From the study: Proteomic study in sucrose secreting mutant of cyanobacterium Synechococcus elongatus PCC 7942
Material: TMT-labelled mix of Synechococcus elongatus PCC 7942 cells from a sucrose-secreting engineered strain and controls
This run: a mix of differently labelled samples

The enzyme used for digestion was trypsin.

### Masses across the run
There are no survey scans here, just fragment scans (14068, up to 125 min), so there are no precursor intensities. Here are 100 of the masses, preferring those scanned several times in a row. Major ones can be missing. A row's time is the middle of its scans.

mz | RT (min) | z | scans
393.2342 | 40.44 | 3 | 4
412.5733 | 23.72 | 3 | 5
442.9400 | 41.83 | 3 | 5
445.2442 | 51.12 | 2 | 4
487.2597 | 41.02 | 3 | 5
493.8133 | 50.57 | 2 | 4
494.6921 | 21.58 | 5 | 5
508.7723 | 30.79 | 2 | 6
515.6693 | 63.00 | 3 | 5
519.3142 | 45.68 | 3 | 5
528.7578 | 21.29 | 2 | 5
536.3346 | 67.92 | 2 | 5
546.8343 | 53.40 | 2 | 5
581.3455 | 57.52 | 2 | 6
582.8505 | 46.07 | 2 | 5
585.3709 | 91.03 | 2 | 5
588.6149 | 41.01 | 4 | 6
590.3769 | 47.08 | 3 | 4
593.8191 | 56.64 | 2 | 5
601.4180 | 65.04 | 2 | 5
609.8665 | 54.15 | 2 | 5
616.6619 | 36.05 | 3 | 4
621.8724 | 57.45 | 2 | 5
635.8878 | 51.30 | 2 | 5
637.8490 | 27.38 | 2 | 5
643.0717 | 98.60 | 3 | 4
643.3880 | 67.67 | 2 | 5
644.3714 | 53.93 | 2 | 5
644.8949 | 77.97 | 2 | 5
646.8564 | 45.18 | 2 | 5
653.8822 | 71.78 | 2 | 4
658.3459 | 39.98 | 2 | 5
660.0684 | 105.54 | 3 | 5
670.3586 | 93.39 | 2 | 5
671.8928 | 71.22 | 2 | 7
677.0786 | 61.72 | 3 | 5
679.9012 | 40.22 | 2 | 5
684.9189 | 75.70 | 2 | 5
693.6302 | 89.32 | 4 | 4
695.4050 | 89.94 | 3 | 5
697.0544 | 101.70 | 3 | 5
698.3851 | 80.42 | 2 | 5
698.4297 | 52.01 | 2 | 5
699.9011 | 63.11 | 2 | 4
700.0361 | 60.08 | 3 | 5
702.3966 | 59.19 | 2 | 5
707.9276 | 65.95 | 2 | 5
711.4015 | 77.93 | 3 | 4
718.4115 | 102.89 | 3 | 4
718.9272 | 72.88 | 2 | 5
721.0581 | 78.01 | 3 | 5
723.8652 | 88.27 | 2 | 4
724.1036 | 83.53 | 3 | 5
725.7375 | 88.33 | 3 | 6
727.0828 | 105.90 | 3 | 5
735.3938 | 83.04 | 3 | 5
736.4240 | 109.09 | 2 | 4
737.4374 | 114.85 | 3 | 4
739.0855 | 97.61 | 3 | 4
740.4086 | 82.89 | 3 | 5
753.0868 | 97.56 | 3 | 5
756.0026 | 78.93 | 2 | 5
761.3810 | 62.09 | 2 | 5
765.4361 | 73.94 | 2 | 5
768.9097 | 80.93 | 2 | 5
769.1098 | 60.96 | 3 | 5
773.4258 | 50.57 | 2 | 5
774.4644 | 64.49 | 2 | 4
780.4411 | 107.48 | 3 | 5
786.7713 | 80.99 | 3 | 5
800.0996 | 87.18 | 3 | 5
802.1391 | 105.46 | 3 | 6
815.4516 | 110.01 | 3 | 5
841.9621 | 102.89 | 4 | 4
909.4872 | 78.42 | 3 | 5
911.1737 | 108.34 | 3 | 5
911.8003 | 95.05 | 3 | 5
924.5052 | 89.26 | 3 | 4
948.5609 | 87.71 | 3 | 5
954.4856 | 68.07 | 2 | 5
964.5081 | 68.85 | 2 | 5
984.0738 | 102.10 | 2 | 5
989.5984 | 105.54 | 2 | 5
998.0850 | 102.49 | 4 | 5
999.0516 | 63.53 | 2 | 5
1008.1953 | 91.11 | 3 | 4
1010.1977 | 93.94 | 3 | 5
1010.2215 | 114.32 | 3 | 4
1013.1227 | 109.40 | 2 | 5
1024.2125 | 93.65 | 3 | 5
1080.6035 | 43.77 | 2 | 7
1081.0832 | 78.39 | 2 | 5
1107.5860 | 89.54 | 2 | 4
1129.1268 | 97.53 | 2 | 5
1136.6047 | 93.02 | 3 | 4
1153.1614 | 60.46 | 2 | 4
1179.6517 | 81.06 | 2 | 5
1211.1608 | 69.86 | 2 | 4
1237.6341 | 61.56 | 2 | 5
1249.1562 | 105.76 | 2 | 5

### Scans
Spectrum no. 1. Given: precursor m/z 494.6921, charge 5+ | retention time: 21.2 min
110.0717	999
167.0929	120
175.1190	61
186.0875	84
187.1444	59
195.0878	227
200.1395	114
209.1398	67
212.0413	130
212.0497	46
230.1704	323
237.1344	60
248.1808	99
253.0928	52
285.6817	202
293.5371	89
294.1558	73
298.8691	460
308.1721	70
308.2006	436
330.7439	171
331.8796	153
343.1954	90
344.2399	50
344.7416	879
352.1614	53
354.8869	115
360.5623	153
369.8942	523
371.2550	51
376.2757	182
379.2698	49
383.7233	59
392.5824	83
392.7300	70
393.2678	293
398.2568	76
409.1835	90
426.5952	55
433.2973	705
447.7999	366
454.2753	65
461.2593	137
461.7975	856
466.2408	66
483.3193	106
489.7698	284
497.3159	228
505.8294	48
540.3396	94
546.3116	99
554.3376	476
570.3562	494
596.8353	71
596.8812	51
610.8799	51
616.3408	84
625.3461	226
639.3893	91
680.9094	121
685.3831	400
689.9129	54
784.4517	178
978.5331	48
Candidate: (tmt)-TK(tmt)PHANIGTIGHVDHGK(tmt)
Probability: 99%
Explained peaks:
imm. H	110.07
b2++	344.74
b4++	461.80
y2	433.30
b6+++	369.89
y3	570.36
b6++	554.34
b4+++	308.20
y4	685.38
whole tag	230.17
b3++	393.27
y7++	489.77
b5++	497.32
internal GH	195.09
y10++	625.35
y3++	285.68
y1	376.28
y5	784.45
b5+++	331.88
y6++	461.26
b9-H2O++	680.91
internal GH-CO	167.09
y8++	546.31
b8++	639.39
internal GHVD	409.18
y4++	343.20
internal AN	186.09
y10-H2O++	616.34
internal GHV	294.16
y9++	596.84
y5++	392.73
internal IGH	308.17
internal HV-CO	209.14
internal HV	237.13
y5-H2O++	383.72
b8+++	426.60
b9++	689.91
internal HVD	352.16
internal DH	253.09
b7++	610.88
y7	978.53

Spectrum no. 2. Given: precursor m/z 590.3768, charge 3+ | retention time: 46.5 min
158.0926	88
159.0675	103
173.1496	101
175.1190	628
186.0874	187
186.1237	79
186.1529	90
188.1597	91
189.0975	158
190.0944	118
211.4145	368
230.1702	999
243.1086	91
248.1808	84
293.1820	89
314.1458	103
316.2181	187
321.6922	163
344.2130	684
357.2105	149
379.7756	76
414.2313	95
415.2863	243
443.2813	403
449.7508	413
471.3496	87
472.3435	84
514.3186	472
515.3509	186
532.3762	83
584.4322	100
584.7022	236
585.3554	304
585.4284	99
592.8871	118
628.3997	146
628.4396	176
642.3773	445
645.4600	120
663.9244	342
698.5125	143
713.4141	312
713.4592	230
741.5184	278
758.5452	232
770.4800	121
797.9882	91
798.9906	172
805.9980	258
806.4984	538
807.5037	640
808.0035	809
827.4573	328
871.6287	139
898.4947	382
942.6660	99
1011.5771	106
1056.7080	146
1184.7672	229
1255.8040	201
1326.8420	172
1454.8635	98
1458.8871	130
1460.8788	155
Candidate: (tmt)-NVAAGANAILLK(tmt)R
Probability: 99%
Explained peaks:
whole tag	230.17
b1	344.21
y1	175.12
b3	514.32
b5	642.38
b2	443.28
b8	898.49
y11++	663.92
b7	827.46
b6	713.41
b4	585.36
y4-NH3	741.52
a2	415.29
p-NH3+++	584.70
y4	758.55
y12++	713.46
y9	1184.77
y10	1255.80
a1	316.22
internal AN	186.09
y2-NH3	515.35
y3-NH3	628.44
y11	1326.84
y7	1056.71
y10++	628.40
y5	871.63
y3	645.46
y9++	592.89
b9	1011.58
internal AGAN	314.15
internal LLK(tmt)	584.43
y6	942.67
internal GAN	243.11
y1-NH3	158.09
internal LK(tmt)	471.35
y2	532.38
y4++	379.78

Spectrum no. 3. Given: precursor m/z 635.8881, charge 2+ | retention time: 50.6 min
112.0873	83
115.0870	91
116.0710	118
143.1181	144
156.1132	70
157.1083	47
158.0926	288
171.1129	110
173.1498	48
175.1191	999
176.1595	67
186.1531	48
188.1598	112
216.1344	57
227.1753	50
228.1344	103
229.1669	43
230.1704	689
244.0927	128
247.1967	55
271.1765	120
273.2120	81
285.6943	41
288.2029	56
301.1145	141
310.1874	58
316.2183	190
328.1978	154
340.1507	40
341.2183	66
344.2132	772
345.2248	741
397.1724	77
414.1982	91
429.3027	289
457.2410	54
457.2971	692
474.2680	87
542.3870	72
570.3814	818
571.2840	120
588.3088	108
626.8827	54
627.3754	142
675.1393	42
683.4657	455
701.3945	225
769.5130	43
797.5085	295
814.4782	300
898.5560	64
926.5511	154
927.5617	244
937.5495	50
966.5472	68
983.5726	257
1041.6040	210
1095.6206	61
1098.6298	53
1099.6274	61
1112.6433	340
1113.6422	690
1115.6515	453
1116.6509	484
Candidate: (tmt)-NILLNEGIR
Probability: 99%
Explained peaks:
y1	175.12
b3	570.38
b1	344.21
y3	345.22
b2	457.30
whole tag	230.17
b4	683.47
y7	814.48
b5	797.51
a2	429.30
y1-NH3	158.09
b7	983.57
y8	927.56
y6	701.39
a1	316.22
y3-NH3	328.20
b6	926.55
internal GI-CO	143.12
p-NH3++	627.38
internal NEG	301.11
internal NE	244.09
y5-NH3	571.28
y2-NH3	271.18
internal GI	171.11
y5	588.31
internal LN	228.13
internal LNEG	414.20
y4	474.27
imm. R-NH3	112.09
a3	542.39
b7-NH3	966.55
internal LLN	341.22
a6	898.56
y2	288.20
y4-NH3	457.24
p-H2O++	626.88
internal IL	227.18
y1-H2O	157.11
a5	769.51

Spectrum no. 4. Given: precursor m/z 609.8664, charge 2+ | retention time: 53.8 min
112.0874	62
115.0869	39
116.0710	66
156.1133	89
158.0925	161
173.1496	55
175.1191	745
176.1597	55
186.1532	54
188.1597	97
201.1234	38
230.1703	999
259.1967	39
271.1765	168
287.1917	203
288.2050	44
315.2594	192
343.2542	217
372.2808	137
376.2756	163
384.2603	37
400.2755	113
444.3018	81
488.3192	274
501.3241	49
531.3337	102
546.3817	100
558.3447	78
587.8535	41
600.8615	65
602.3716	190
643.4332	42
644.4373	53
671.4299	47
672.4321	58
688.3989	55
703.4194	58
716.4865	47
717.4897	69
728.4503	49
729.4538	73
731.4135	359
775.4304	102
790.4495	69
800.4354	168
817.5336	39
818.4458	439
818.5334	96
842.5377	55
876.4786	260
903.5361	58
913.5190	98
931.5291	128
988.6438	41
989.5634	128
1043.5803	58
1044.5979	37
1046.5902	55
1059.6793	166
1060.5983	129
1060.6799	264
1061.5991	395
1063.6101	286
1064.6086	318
Candidate: (tmt)-LTSAESLLR
Probability: 99%
Explained peaks:
whole tag	230.17
y1	175.12
b6	818.45
b5	731.41
y4	488.32
y8	876.48
b1	343.25
a1	315.26
b4	602.37
b6-H2O	800.44
y2-NH3	271.18
y1-NH3	158.09
b7	931.53
y7	775.43
b3	531.33
b7-H2O	913.52
b2	444.30
a6	790.45
p-H2O++	600.86
imm. R-NH3	112.09
a5	703.42
a7	903.54
y6	688.40
y2	288.21
internal SL	201.12
y3-NH3	384.26
Probably mixed in: (tmt)-GITGLGLK(tmt), charge 2, m/z 608.90; its peaks: y1 376.28, b2 400.28, b3 501.32, y3 546.38, b4 558.34, b5 671.43, y5 716.49, b6 728.45, y6 817.53

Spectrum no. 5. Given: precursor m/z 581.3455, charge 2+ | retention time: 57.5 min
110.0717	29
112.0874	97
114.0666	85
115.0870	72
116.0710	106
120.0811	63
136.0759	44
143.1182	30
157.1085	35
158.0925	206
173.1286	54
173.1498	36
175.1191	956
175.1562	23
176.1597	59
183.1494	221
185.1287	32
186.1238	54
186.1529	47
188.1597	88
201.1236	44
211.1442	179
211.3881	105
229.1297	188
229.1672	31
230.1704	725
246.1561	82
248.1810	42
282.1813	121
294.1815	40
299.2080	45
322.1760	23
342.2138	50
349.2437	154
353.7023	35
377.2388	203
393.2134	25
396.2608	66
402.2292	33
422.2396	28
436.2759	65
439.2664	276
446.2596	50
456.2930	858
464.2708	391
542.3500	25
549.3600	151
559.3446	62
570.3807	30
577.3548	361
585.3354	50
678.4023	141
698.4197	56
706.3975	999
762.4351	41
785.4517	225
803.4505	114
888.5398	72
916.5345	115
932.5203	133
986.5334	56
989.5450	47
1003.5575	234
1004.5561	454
Candidate: (tmt)-FSIEPLAR
Probability: 99%
Explained peaks:
b4	706.40
y1	175.12
y4	456.29
whole tag	230.17
b2	464.27
b3	577.35
y4-NH3	439.27
y7	785.45
internal PL-CO	183.15
y1-NH3	158.09
b1	377.24
y2-NH3	229.13
internal PL	211.14
a1	349.24
a3	549.36
a4	678.40
internal PLA	282.18
b6	916.53
b5	803.45
imm. R-NH3	112.09
y2	246.16
a6	888.54
a2	436.28
imm. F	120.08
b3-H2O	559.34
y6	698.42
internal SI-CO	173.13
y3-NH3	342.21
y5	585.34
b2-H2O	446.26
internal SI	201.12
y1-H2O	157.11
internal LA	185.13

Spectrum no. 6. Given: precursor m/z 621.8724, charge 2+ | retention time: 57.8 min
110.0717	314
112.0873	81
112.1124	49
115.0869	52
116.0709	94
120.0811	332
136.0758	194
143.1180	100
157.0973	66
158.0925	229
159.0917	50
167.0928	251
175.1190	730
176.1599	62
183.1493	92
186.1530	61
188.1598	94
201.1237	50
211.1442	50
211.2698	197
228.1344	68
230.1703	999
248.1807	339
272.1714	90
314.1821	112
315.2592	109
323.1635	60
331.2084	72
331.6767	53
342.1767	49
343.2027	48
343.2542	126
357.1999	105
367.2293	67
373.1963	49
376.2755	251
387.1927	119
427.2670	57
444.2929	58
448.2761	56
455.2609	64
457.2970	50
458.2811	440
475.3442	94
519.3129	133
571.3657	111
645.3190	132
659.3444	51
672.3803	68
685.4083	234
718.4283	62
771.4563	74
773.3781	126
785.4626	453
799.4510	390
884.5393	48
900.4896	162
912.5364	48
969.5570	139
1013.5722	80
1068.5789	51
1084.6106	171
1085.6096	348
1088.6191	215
Candidate: (tmt)-LDLNNIGVR
Probability: 99%
Explained peaks:
whole tag	230.17
y1	175.12
y7	785.46
b2	458.28
b5	799.45
b4	685.41
y1-NH3	158.09
y8	900.49
b7	969.56
b1	343.25
y3-NH3	314.18
b3	571.37
a1	315.26
imm. R-NH3	112.09
a5	771.46
y3	331.21
y6	672.38
internal LNNI	455.26
y4	444.29
y4-NH3	427.27
internal LNN	342.18
b6	912.54
a6	884.54

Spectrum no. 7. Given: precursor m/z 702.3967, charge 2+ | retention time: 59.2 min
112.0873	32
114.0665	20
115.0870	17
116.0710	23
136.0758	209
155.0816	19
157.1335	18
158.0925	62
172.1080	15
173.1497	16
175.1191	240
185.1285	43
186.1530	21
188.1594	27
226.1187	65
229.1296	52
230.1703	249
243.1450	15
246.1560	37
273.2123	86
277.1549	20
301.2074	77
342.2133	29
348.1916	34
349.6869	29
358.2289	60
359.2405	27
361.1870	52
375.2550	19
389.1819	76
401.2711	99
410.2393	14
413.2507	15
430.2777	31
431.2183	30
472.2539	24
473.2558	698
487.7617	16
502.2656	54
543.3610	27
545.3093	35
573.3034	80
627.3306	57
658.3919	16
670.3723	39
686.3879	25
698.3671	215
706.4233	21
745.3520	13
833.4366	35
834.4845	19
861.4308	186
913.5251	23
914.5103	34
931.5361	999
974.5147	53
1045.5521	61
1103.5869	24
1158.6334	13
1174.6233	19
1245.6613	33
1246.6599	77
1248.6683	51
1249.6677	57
Candidate: (tmt)-AGDPGAYLALAR
Probability: 99%
Explained peaks:
y9	931.54
b3	473.26
whole tag	230.17
y1	175.12
b6	698.37
imm. Y	136.08
b7	861.43
a1	273.21
internal PGAYLA	573.30
b1	301.21
internal PGAY	389.18
internal PGA	226.12
y1-NH3	158.09
b9	1045.55
b2	358.23
b5	627.33
internal PGAYL	502.27
b8	974.51
y2-NH3	229.13
internal LA	185.13
a6	670.37
y2	246.16
a7	833.44
internal AYL	348.19
y9-NH3	914.51
imm. R-NH3	112.09
y4	430.28
y3-NH3	342.21
y3	359.24
y5	543.36
y11	1103.59
y6	706.42
internal YL	277.15
y8	834.48
internal PG	155.08
internal LA-CO	157.13
y4-NH3	413.25
b10	1158.63

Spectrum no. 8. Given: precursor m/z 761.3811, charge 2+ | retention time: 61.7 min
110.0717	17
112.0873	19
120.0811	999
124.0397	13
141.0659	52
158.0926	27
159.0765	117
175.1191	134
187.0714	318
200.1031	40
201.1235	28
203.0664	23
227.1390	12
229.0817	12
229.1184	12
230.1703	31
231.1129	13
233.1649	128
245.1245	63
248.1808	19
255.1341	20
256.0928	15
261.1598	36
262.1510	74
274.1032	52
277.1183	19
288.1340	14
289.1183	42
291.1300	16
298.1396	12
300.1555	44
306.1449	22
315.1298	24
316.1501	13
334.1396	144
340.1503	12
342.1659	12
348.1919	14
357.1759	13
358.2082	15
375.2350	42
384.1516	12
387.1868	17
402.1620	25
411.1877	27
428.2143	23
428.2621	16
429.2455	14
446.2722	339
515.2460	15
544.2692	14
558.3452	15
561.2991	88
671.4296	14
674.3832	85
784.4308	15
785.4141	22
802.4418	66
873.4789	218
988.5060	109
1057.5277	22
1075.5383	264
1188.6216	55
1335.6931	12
Candidate: GEFLSDAQLDALSR
Probability: 99%
Explained peaks:
imm. F	120.08
y4	446.27
b2	187.07
y10	1075.54
y8	873.48
b3	334.14
y1	175.12
internal FL-CO	233.16
a2	159.08
y9	988.51
y5	561.30
y6	674.38
y2	262.15
y7	802.44
y2-NH3	245.12
y11	1188.62
internal SDA	274.10
internal LDA	300.16
y3	375.24
internal AQ	200.10
internal FL	261.16
internal LS	201.12
y1-NH3	158.09
internal SDAQ	402.16
internal DAQ	315.13
internal DAQL	428.21
internal SD	203.07
y10-H2O	1057.53
a3	306.14
y7-NH3	785.41
internal EF	277.12
imm. R-NH3	112.09
internal LSDA	387.19
y4-H2O	428.26
y3-NH3	358.21
y7-H2O	784.43
internal SDA-H2O	256.09
y4-NH3	429.25
internal FLS	348.19
y5-NH3	544.27
internal QLD	357.18
internal LSD	316.15
internal LD	229.12
internal LSD-H2O	298.14
y12	1335.69

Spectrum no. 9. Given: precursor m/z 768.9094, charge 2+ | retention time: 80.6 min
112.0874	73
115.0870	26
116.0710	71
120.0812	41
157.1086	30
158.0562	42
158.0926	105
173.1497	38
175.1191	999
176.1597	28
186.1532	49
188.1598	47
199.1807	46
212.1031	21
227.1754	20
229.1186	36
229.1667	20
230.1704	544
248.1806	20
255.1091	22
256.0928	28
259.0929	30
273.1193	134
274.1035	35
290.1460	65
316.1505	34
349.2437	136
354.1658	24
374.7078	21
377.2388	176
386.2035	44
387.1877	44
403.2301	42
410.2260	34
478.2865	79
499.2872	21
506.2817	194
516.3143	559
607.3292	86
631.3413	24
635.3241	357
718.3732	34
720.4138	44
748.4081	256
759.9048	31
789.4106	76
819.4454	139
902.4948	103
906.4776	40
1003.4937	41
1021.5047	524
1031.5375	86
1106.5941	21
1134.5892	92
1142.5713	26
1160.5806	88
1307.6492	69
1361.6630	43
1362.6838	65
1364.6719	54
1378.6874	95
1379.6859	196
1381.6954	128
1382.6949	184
Candidate: (tmt)-FEELASDLIDR
Probability: 99%
Explained peaks:
y1	175.12
y4	516.31
whole tag	230.17
b7	1021.50
b3	635.32
b4	748.41
b2	506.28
b1	377.24
b5	819.45
a1	349.24
y2-NH3	273.12
y1-NH3	158.09
y8	902.49
b8	1134.59
y10	1160.58
a3	607.33
y9	1031.54
a2	478.29
y7	789.41
imm. R-NH3	112.09
y2	290.15
internal LI-CO	199.18
y3-NH3	386.20
a4	720.41
internal LASD	387.19
y3	403.23
b7-H2O	1003.49
imm. F	120.08
b6	906.48
internal DL	229.12
internal ASD	274.10
y6	718.37
internal SDL	316.15
p-H2O++	759.90
internal EE	259.09
y1-H2O	157.11
internal ASD-H2O	256.09
y10-H2O	1142.57
y5	631.34
y4-NH3	499.29
a8	1106.59
internal LI	227.18

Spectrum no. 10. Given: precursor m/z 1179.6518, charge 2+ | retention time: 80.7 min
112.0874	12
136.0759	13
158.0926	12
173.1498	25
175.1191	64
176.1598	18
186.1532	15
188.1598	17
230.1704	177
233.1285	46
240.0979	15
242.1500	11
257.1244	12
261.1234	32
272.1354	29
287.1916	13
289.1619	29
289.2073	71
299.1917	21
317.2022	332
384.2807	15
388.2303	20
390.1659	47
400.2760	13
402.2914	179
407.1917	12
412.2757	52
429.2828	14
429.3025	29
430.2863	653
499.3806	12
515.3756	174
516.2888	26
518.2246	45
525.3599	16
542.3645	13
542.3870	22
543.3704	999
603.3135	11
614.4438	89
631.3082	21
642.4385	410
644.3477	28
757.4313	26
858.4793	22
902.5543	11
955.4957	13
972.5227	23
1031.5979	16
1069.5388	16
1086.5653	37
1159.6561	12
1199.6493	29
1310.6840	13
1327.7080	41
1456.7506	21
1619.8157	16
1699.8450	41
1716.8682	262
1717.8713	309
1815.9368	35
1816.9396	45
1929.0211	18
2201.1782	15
Candidate: (tmt)-SLLVPYEQLNNTLQQVNR
Probability: 99%
Explained peaks:
b3	543.37
b2	430.29
b4	642.44
b1	317.20
y14 isotope	1717.87
y14	1716.87
a2	402.29
whole tag	230.17
a3	515.38
a4	614.44
a1	289.21
y1	175.12
b2-H2O	412.28
internal PYE	390.17
internal PY-CO	233.13
y15 isotope	1816.94
internal PYEQ	518.22
y14-NH3	1699.85
y11	1327.71
y9	1086.57
y15	1815.94
internal PY	261.12
y10	1199.65
y2	289.16
y2-NH3	272.14
y5	644.35
y6	757.43
y4	516.29
y8	972.52
y7	858.48
y12	1456.75
internal PYEQL	631.31
y3	388.23
y16	1929.02
b7	1031.60
b3-H2O	525.36
y9-NH3	1069.54
y13	1619.82
y8-NH3	955.50
y11-NH3	1310.68
imm. Y	136.08
imm. R-NH3	112.09
y1-NH3	158.09
internal QQ	257.12
b8	1159.66
b6	902.55
internal QL	242.15

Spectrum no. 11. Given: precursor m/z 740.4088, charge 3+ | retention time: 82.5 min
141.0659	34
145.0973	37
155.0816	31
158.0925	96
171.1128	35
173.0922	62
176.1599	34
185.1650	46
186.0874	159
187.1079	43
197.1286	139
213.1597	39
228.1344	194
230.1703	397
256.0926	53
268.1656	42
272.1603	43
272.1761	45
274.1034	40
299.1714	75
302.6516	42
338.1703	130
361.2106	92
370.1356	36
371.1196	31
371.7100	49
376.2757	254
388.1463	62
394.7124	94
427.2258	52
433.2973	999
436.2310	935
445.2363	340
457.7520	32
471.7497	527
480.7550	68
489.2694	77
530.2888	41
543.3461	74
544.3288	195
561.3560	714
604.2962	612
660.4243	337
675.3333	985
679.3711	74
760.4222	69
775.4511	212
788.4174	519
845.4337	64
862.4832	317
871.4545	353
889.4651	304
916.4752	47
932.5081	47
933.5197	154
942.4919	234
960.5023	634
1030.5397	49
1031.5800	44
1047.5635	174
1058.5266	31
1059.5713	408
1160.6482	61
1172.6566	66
Candidate: (tmt)-MQDAITAVINASDVQGK(tmt)
Probability: 99%
Explained peaks:
y2	433.30
b4	675.33
y3	561.36
b7	960.50
b3	604.30
b5	788.42
b8	1059.57
whole tag	230.17
b6-H2O	871.45
y4	660.42
y6	862.48
b6	889.47
y1	376.28
b7-H2O	942.49
y5	775.45
y3-NH3	544.33
internal IN	228.13
y8	1047.56
internal NA	186.09
y7	933.52
internal NA-CO	158.09
b1	361.21
b2	489.27
internal INA	299.17
y3-H2O	543.35
a5	760.42
b9	1172.66
internal TA	173.09
internal NASD	388.15
y9	1160.65
internal ASD-H2O	256.09
y8-NH3	1030.54
a7	932.51
internal VI-CO	185.17
a8	1031.58
internal TAV	272.16
internal ASD	274.10
internal VI	213.16
internal TA-CO	145.10
internal AV	171.11
internal TA-H2O	155.08

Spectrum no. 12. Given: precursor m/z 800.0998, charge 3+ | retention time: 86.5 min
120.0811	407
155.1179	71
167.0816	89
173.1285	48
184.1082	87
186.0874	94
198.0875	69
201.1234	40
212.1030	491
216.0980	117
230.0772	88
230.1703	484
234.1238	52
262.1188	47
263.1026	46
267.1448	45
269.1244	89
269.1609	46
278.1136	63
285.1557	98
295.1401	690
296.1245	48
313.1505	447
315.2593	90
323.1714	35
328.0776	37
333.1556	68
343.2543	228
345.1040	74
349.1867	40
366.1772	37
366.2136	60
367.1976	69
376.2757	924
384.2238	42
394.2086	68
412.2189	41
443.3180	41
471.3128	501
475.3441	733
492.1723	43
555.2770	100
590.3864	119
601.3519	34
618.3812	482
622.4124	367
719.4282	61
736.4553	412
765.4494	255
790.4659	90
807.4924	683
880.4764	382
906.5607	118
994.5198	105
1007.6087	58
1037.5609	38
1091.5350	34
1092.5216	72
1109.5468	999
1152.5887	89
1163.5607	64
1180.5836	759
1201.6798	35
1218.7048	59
Candidate: (tmt)-LQFFDNDAPNTVANFVK(tmt)
Probability: 99%
Explained peaks:
b7	1109.55
y1	376.28
b8	1180.58
y2	475.34
internal PNT-H2O	295.14
y5	807.49
b2	471.31
internal PN	212.10
whole tag	230.17
b3	618.38
internal PNT	313.15
y4	736.46
imm. F	120.08
b5	880.48
y3	622.41
b4	765.45
b1	343.25
a3	590.39
y6	906.56
internal NT	216.10
b6	994.52
internal VAN	285.16
internal AN	186.09
y5-NH3	790.47
a1	315.26
a8	1152.59
internal DN	230.08
internal PN-CO	184.11
internal DND	345.10
b7-NH3	1092.52
internal NT-H2O	198.09
internal ANF	333.16
b8-NH3	1163.56
y4-NH3	719.43
y9	1218.70
y7	1007.61
internal NF-CO	234.12
internal TV-CO	173.13
internal NF	262.12
internal FD	263.10
internal FDND	492.17
internal PNTV	412.22
a2	443.32
internal TV	201.12
y9-NH3	1201.68
b7-H2O	1091.54
b3-NH3	601.35

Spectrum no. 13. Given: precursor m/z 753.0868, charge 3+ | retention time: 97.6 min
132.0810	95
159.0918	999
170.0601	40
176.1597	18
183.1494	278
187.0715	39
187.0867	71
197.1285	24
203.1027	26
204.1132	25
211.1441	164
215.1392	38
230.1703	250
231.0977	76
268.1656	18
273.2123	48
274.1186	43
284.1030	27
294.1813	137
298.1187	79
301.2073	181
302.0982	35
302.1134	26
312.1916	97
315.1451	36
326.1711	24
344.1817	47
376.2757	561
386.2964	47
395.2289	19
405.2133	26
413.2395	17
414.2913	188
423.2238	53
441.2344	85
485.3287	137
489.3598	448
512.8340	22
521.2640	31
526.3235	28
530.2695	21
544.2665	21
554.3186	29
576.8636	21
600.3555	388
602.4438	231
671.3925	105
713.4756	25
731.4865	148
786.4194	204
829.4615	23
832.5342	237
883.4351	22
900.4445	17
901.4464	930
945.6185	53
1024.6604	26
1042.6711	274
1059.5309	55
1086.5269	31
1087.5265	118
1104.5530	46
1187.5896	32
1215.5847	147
Candidate: (tmt)-AIADADDWQPLTELLK(tmt)
Probability: 99%
Explained peaks:
imm. W	159.09
b7	901.45
y1	376.28
y2	489.36
b4	600.36
internal PL-CO	183.15
y7	1042.67
whole tag	230.17
y5	832.53
y3	602.44
b6	786.42
b2	414.29
b1	301.21
internal PL	211.14
y4	731.49
b9	1215.58
b3	485.33
internal PLT-H2O	294.18
b8	1087.53
b5	671.39
internal PLT	312.19
internal PLTE	441.23
internal TE	231.10
a8	1059.53
y6	945.62
a1	273.21
a2	386.30
internal LTE	344.18
internal DW-CO	274.12
internal AD	187.07
internal LT	215.14
internal WQ	315.15
internal DAD	302.10
a9	1187.59
internal PLTEL	554.32
internal TE-CO	203.10
y7-H2O	1024.66
internal DW	302.11
y4-H2O	713.48
internal LTE-H2O	326.17
internal LT-H2O	197.13
y12++	829.46
y7-H2O++	512.83
b7-H2O	883.44
y8-H2O++	576.86

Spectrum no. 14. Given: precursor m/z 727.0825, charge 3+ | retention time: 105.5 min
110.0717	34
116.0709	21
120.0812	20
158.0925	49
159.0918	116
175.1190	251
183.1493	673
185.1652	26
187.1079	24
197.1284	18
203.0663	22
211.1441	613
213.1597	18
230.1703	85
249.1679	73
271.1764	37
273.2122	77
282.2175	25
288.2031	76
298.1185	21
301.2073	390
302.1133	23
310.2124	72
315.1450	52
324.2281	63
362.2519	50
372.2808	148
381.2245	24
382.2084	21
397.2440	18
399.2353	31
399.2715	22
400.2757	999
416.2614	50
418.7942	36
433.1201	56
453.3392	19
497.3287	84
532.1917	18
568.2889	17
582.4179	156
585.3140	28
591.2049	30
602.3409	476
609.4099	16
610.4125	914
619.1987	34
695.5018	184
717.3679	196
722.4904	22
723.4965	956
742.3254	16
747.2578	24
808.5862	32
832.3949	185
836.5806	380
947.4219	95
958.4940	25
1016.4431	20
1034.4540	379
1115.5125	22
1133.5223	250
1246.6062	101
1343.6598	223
Candidate: (tmt)-AVPLLLPLVSDDDWQIR
Probability: 99%
Explained peaks:
b2	400.28
b5	723.50
b4	610.41
internal PL-CO	183.15
internal PL	211.14
y4	602.34
b1	301.21
b6	836.58
y8	1034.45
y1	175.12
y9	1133.52
y11	1343.66
y5	717.37
y6	832.39
a5	695.50
a4	582.42
a2	372.28
imm. W	159.09
y10	1246.61
y7	947.42
whole tag	230.17
b3	497.33
a1	273.21
y2	288.20
internal VPL	310.21
internal PLL	324.23
internal SDDD	433.12
internal WQ	315.15
y3	416.26
y1-NH3	158.09
y2-NH3	271.18
a6	808.59
y3-NH3	399.24
y4-NH3	585.31
internal LV-CO	185.17
internal VS	187.11
internal DW	302.11
y9-H2O	1115.51
internal SD	203.07
y8-H2O	1016.44
internal VP	197.13
internal PLVS	397.24
internal LV	213.16

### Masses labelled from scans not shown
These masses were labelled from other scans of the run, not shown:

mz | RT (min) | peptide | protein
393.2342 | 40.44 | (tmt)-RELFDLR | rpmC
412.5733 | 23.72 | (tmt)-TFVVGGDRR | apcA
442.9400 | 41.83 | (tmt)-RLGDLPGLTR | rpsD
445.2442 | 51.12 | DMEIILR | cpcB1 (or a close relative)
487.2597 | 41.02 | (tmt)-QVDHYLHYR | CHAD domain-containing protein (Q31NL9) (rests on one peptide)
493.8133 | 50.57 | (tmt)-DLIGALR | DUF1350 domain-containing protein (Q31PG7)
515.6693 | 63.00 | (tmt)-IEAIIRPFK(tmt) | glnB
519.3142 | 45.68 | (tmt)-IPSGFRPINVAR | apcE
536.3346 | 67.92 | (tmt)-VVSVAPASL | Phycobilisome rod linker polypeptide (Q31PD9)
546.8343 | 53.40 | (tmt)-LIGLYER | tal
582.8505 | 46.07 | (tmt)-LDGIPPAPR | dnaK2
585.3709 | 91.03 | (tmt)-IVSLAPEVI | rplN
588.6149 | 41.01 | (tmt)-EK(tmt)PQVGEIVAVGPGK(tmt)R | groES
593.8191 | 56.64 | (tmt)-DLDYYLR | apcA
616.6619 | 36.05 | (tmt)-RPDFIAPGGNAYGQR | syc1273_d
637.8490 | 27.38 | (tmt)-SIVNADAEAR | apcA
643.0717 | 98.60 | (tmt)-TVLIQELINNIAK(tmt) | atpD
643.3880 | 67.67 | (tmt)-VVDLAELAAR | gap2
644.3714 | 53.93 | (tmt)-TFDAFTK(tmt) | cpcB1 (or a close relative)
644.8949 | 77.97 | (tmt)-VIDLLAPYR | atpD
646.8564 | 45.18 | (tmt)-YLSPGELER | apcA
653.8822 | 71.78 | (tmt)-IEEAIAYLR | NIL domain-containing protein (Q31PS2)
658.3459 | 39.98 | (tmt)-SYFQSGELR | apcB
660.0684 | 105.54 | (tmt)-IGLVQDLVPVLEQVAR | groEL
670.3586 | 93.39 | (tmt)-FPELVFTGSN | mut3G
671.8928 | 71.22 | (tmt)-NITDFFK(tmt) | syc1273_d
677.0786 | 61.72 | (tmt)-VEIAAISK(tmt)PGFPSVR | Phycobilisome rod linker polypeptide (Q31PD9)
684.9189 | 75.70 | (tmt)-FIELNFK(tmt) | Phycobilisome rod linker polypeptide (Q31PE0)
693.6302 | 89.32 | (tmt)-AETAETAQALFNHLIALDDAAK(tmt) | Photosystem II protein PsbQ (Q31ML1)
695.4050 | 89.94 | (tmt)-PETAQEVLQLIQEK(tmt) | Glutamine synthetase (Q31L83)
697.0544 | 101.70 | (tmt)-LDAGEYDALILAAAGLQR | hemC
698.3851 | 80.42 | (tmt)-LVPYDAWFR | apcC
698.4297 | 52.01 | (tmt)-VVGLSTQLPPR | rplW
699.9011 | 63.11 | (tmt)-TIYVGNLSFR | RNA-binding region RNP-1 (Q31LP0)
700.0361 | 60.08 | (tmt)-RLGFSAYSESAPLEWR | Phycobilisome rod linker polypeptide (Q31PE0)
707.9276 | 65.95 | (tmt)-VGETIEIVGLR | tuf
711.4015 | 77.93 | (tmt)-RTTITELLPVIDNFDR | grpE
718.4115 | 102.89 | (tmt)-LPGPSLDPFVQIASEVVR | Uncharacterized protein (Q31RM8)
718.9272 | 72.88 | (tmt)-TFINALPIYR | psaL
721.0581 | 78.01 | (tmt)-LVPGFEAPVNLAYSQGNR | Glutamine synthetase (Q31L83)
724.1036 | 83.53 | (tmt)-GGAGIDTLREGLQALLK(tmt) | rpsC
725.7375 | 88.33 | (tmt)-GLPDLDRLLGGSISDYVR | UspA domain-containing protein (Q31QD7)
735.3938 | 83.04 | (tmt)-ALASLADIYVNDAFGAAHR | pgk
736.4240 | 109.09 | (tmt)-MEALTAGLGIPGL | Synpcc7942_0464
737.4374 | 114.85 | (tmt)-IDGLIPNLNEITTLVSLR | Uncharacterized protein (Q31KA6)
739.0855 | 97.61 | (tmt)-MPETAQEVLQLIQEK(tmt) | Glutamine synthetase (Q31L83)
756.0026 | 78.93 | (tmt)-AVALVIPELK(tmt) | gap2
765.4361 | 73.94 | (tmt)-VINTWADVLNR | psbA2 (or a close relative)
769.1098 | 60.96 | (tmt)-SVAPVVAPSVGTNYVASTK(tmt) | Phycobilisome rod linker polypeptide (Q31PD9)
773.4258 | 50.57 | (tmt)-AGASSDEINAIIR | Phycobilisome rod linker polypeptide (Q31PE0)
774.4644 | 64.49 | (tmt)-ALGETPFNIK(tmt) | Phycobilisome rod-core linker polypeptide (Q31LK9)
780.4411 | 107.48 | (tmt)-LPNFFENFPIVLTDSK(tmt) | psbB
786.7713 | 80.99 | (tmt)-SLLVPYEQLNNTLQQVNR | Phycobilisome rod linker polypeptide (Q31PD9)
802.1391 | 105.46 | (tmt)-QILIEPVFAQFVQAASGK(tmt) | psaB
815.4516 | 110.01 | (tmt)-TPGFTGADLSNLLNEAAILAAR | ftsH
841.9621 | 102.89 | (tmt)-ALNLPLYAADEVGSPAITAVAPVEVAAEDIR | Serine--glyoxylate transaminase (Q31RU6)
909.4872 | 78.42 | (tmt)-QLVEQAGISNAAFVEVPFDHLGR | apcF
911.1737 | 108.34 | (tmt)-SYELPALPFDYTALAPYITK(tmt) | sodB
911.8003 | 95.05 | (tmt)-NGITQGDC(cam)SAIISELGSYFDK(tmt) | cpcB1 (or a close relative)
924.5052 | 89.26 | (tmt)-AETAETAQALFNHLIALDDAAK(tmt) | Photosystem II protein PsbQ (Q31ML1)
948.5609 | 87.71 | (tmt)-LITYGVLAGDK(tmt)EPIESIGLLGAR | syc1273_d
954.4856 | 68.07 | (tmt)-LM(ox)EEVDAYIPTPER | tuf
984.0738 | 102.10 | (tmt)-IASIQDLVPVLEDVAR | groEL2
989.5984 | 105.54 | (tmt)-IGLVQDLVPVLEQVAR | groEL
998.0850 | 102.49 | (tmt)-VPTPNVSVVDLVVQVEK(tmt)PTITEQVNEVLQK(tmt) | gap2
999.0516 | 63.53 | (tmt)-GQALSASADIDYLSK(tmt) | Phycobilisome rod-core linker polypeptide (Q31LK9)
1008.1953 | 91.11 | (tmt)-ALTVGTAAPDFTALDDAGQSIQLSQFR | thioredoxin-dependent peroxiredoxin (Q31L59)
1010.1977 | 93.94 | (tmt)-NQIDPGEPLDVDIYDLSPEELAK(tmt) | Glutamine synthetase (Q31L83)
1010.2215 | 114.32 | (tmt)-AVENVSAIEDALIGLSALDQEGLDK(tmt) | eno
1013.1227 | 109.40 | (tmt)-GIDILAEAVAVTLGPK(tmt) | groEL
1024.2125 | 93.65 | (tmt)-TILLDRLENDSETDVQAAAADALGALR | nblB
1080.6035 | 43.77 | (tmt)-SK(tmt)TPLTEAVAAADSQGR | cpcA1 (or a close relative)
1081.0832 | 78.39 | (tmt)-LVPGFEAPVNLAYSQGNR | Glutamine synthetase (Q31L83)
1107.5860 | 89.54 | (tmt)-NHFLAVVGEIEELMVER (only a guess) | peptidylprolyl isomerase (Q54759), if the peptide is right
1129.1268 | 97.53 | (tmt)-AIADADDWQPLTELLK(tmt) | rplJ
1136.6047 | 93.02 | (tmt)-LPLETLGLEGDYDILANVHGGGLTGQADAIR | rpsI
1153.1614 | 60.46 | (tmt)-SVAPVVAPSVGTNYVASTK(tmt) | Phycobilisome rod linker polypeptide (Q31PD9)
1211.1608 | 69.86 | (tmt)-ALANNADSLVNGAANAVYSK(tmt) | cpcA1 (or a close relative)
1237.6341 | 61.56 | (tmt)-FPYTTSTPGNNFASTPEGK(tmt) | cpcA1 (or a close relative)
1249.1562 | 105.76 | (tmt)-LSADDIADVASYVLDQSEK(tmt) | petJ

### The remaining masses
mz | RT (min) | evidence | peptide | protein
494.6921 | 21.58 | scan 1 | (tmt)-TK(tmt)PHANIGTIGHVDHGK(tmt) | tuf
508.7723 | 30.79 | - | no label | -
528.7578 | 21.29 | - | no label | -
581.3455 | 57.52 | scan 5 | (tmt)-FSIEPLAR | rpoA
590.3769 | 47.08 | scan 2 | (tmt)-NVAAGANAILLK(tmt)R | groEL
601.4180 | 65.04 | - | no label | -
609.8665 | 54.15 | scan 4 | (tmt)-LTSAESLLR | Phycobilisome rod linker polypeptide (Q31PE0)
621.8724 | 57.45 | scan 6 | (tmt)-LDLNNIGVR | psbU
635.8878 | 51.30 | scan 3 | (tmt)-NILLNEGIR | psbD1 (or a close relative)
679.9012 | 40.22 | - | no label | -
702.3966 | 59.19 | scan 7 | (tmt)-AGDPGAYLALAR | Phycobilisome rod-core linker polypeptide (Q31LK9)
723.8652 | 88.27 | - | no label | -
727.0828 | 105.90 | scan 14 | (tmt)-AVPLLLPLVSDDDWQIR | nblB
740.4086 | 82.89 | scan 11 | (tmt)-MQDAITAVINASDVQGK(tmt) | apcB
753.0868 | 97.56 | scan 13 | (tmt)-AIADADDWQPLTELLK(tmt) | rplJ
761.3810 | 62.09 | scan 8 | GEFLSDAQLDALSR | cpcB1 (or a close relative)
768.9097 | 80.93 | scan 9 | (tmt)-FEELASDLIDR | dnaK2
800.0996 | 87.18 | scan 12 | (tmt)-LQFFDNDAPNTVANFVK(tmt) | rot
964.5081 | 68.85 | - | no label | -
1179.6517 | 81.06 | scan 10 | (tmt)-SLLVPYEQLNNTLQQVNR | Phycobilisome rod linker polypeptide (Q31PD9)

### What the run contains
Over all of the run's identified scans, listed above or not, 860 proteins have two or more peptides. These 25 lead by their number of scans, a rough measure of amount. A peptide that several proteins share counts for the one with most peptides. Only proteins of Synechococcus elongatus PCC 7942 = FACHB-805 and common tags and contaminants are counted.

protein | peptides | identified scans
C-phycocyanin beta subunit (cpcB1, P06539) | 23 | 900
C-phycocyanin alpha subunit (cpcA1, P13530) | 15 | 430
Allophycocyanin alpha chain (apcA, P06112) | 16 | 244
Chaperonin GroEL (groEL, P22879) | 38 | 166
Allophycocyanin beta chain (apcB, P06113) | 18 | 158
Phycobilisome rod-core linker polypeptide (Synpcc7942_2030, Q31LK9) | 21 | 149
Phycobiliprotein ApcE (apcE, P28035) | 46 | 132
Elongation factor Tu (tuf, P33171) | 25 | 122
Photosystem II extrinsic protein O (psbO, P11472) | 15 | 107
Glutamine synthetase (Synpcc7942_2156, Q31L83) | 21 | 104
Phycobilisome rod linker polypeptide (Synpcc7942_1050, Q31PD9) | 21 | 98
Chaperone protein dnaK2 (dnaK2, P50021) | 27 | 83
Glyceraldehyde-3-phosphate dehydrogenase (gap2, Q9R6W2) | 18 | 77
ATPase (Synpcc7942_0260, Q31RM7) | 37 | 71
ATP synthase subunit beta (atpD, Q31KS4) | 24 | 71
Phycobilisome rod linker polypeptide (Synpcc7942_1049, Q31PE0) | 19 | 68
Chaperonin GroEL 2 (groEL2, Q5N3T6) | 24 | 67
Elongation factor G (fusA, Q31PV4) | 21 | 67
Photosystem II CP47 reaction center protein (psbB, P31094) | 18 | 67
DNA-directed RNA polymerase subunit beta' (rpoC2, Q31N15) | 40 | 65
DNA-directed RNA polymerase subunit beta (rpoB, Q31N17) | 31 | 65
Polyribonucleotide nucleotidyltransferase (pnp, Q31KE9) | 25 | 63
Phosphoglycerate kinase (pgk, Q31P73) | 19 | 61
Superoxide dismutase [Fe] (sodB, P18655) | 9 | 58
Nitrogen regulatory protein P-II (glnB, P0A3F4) | 8 | 57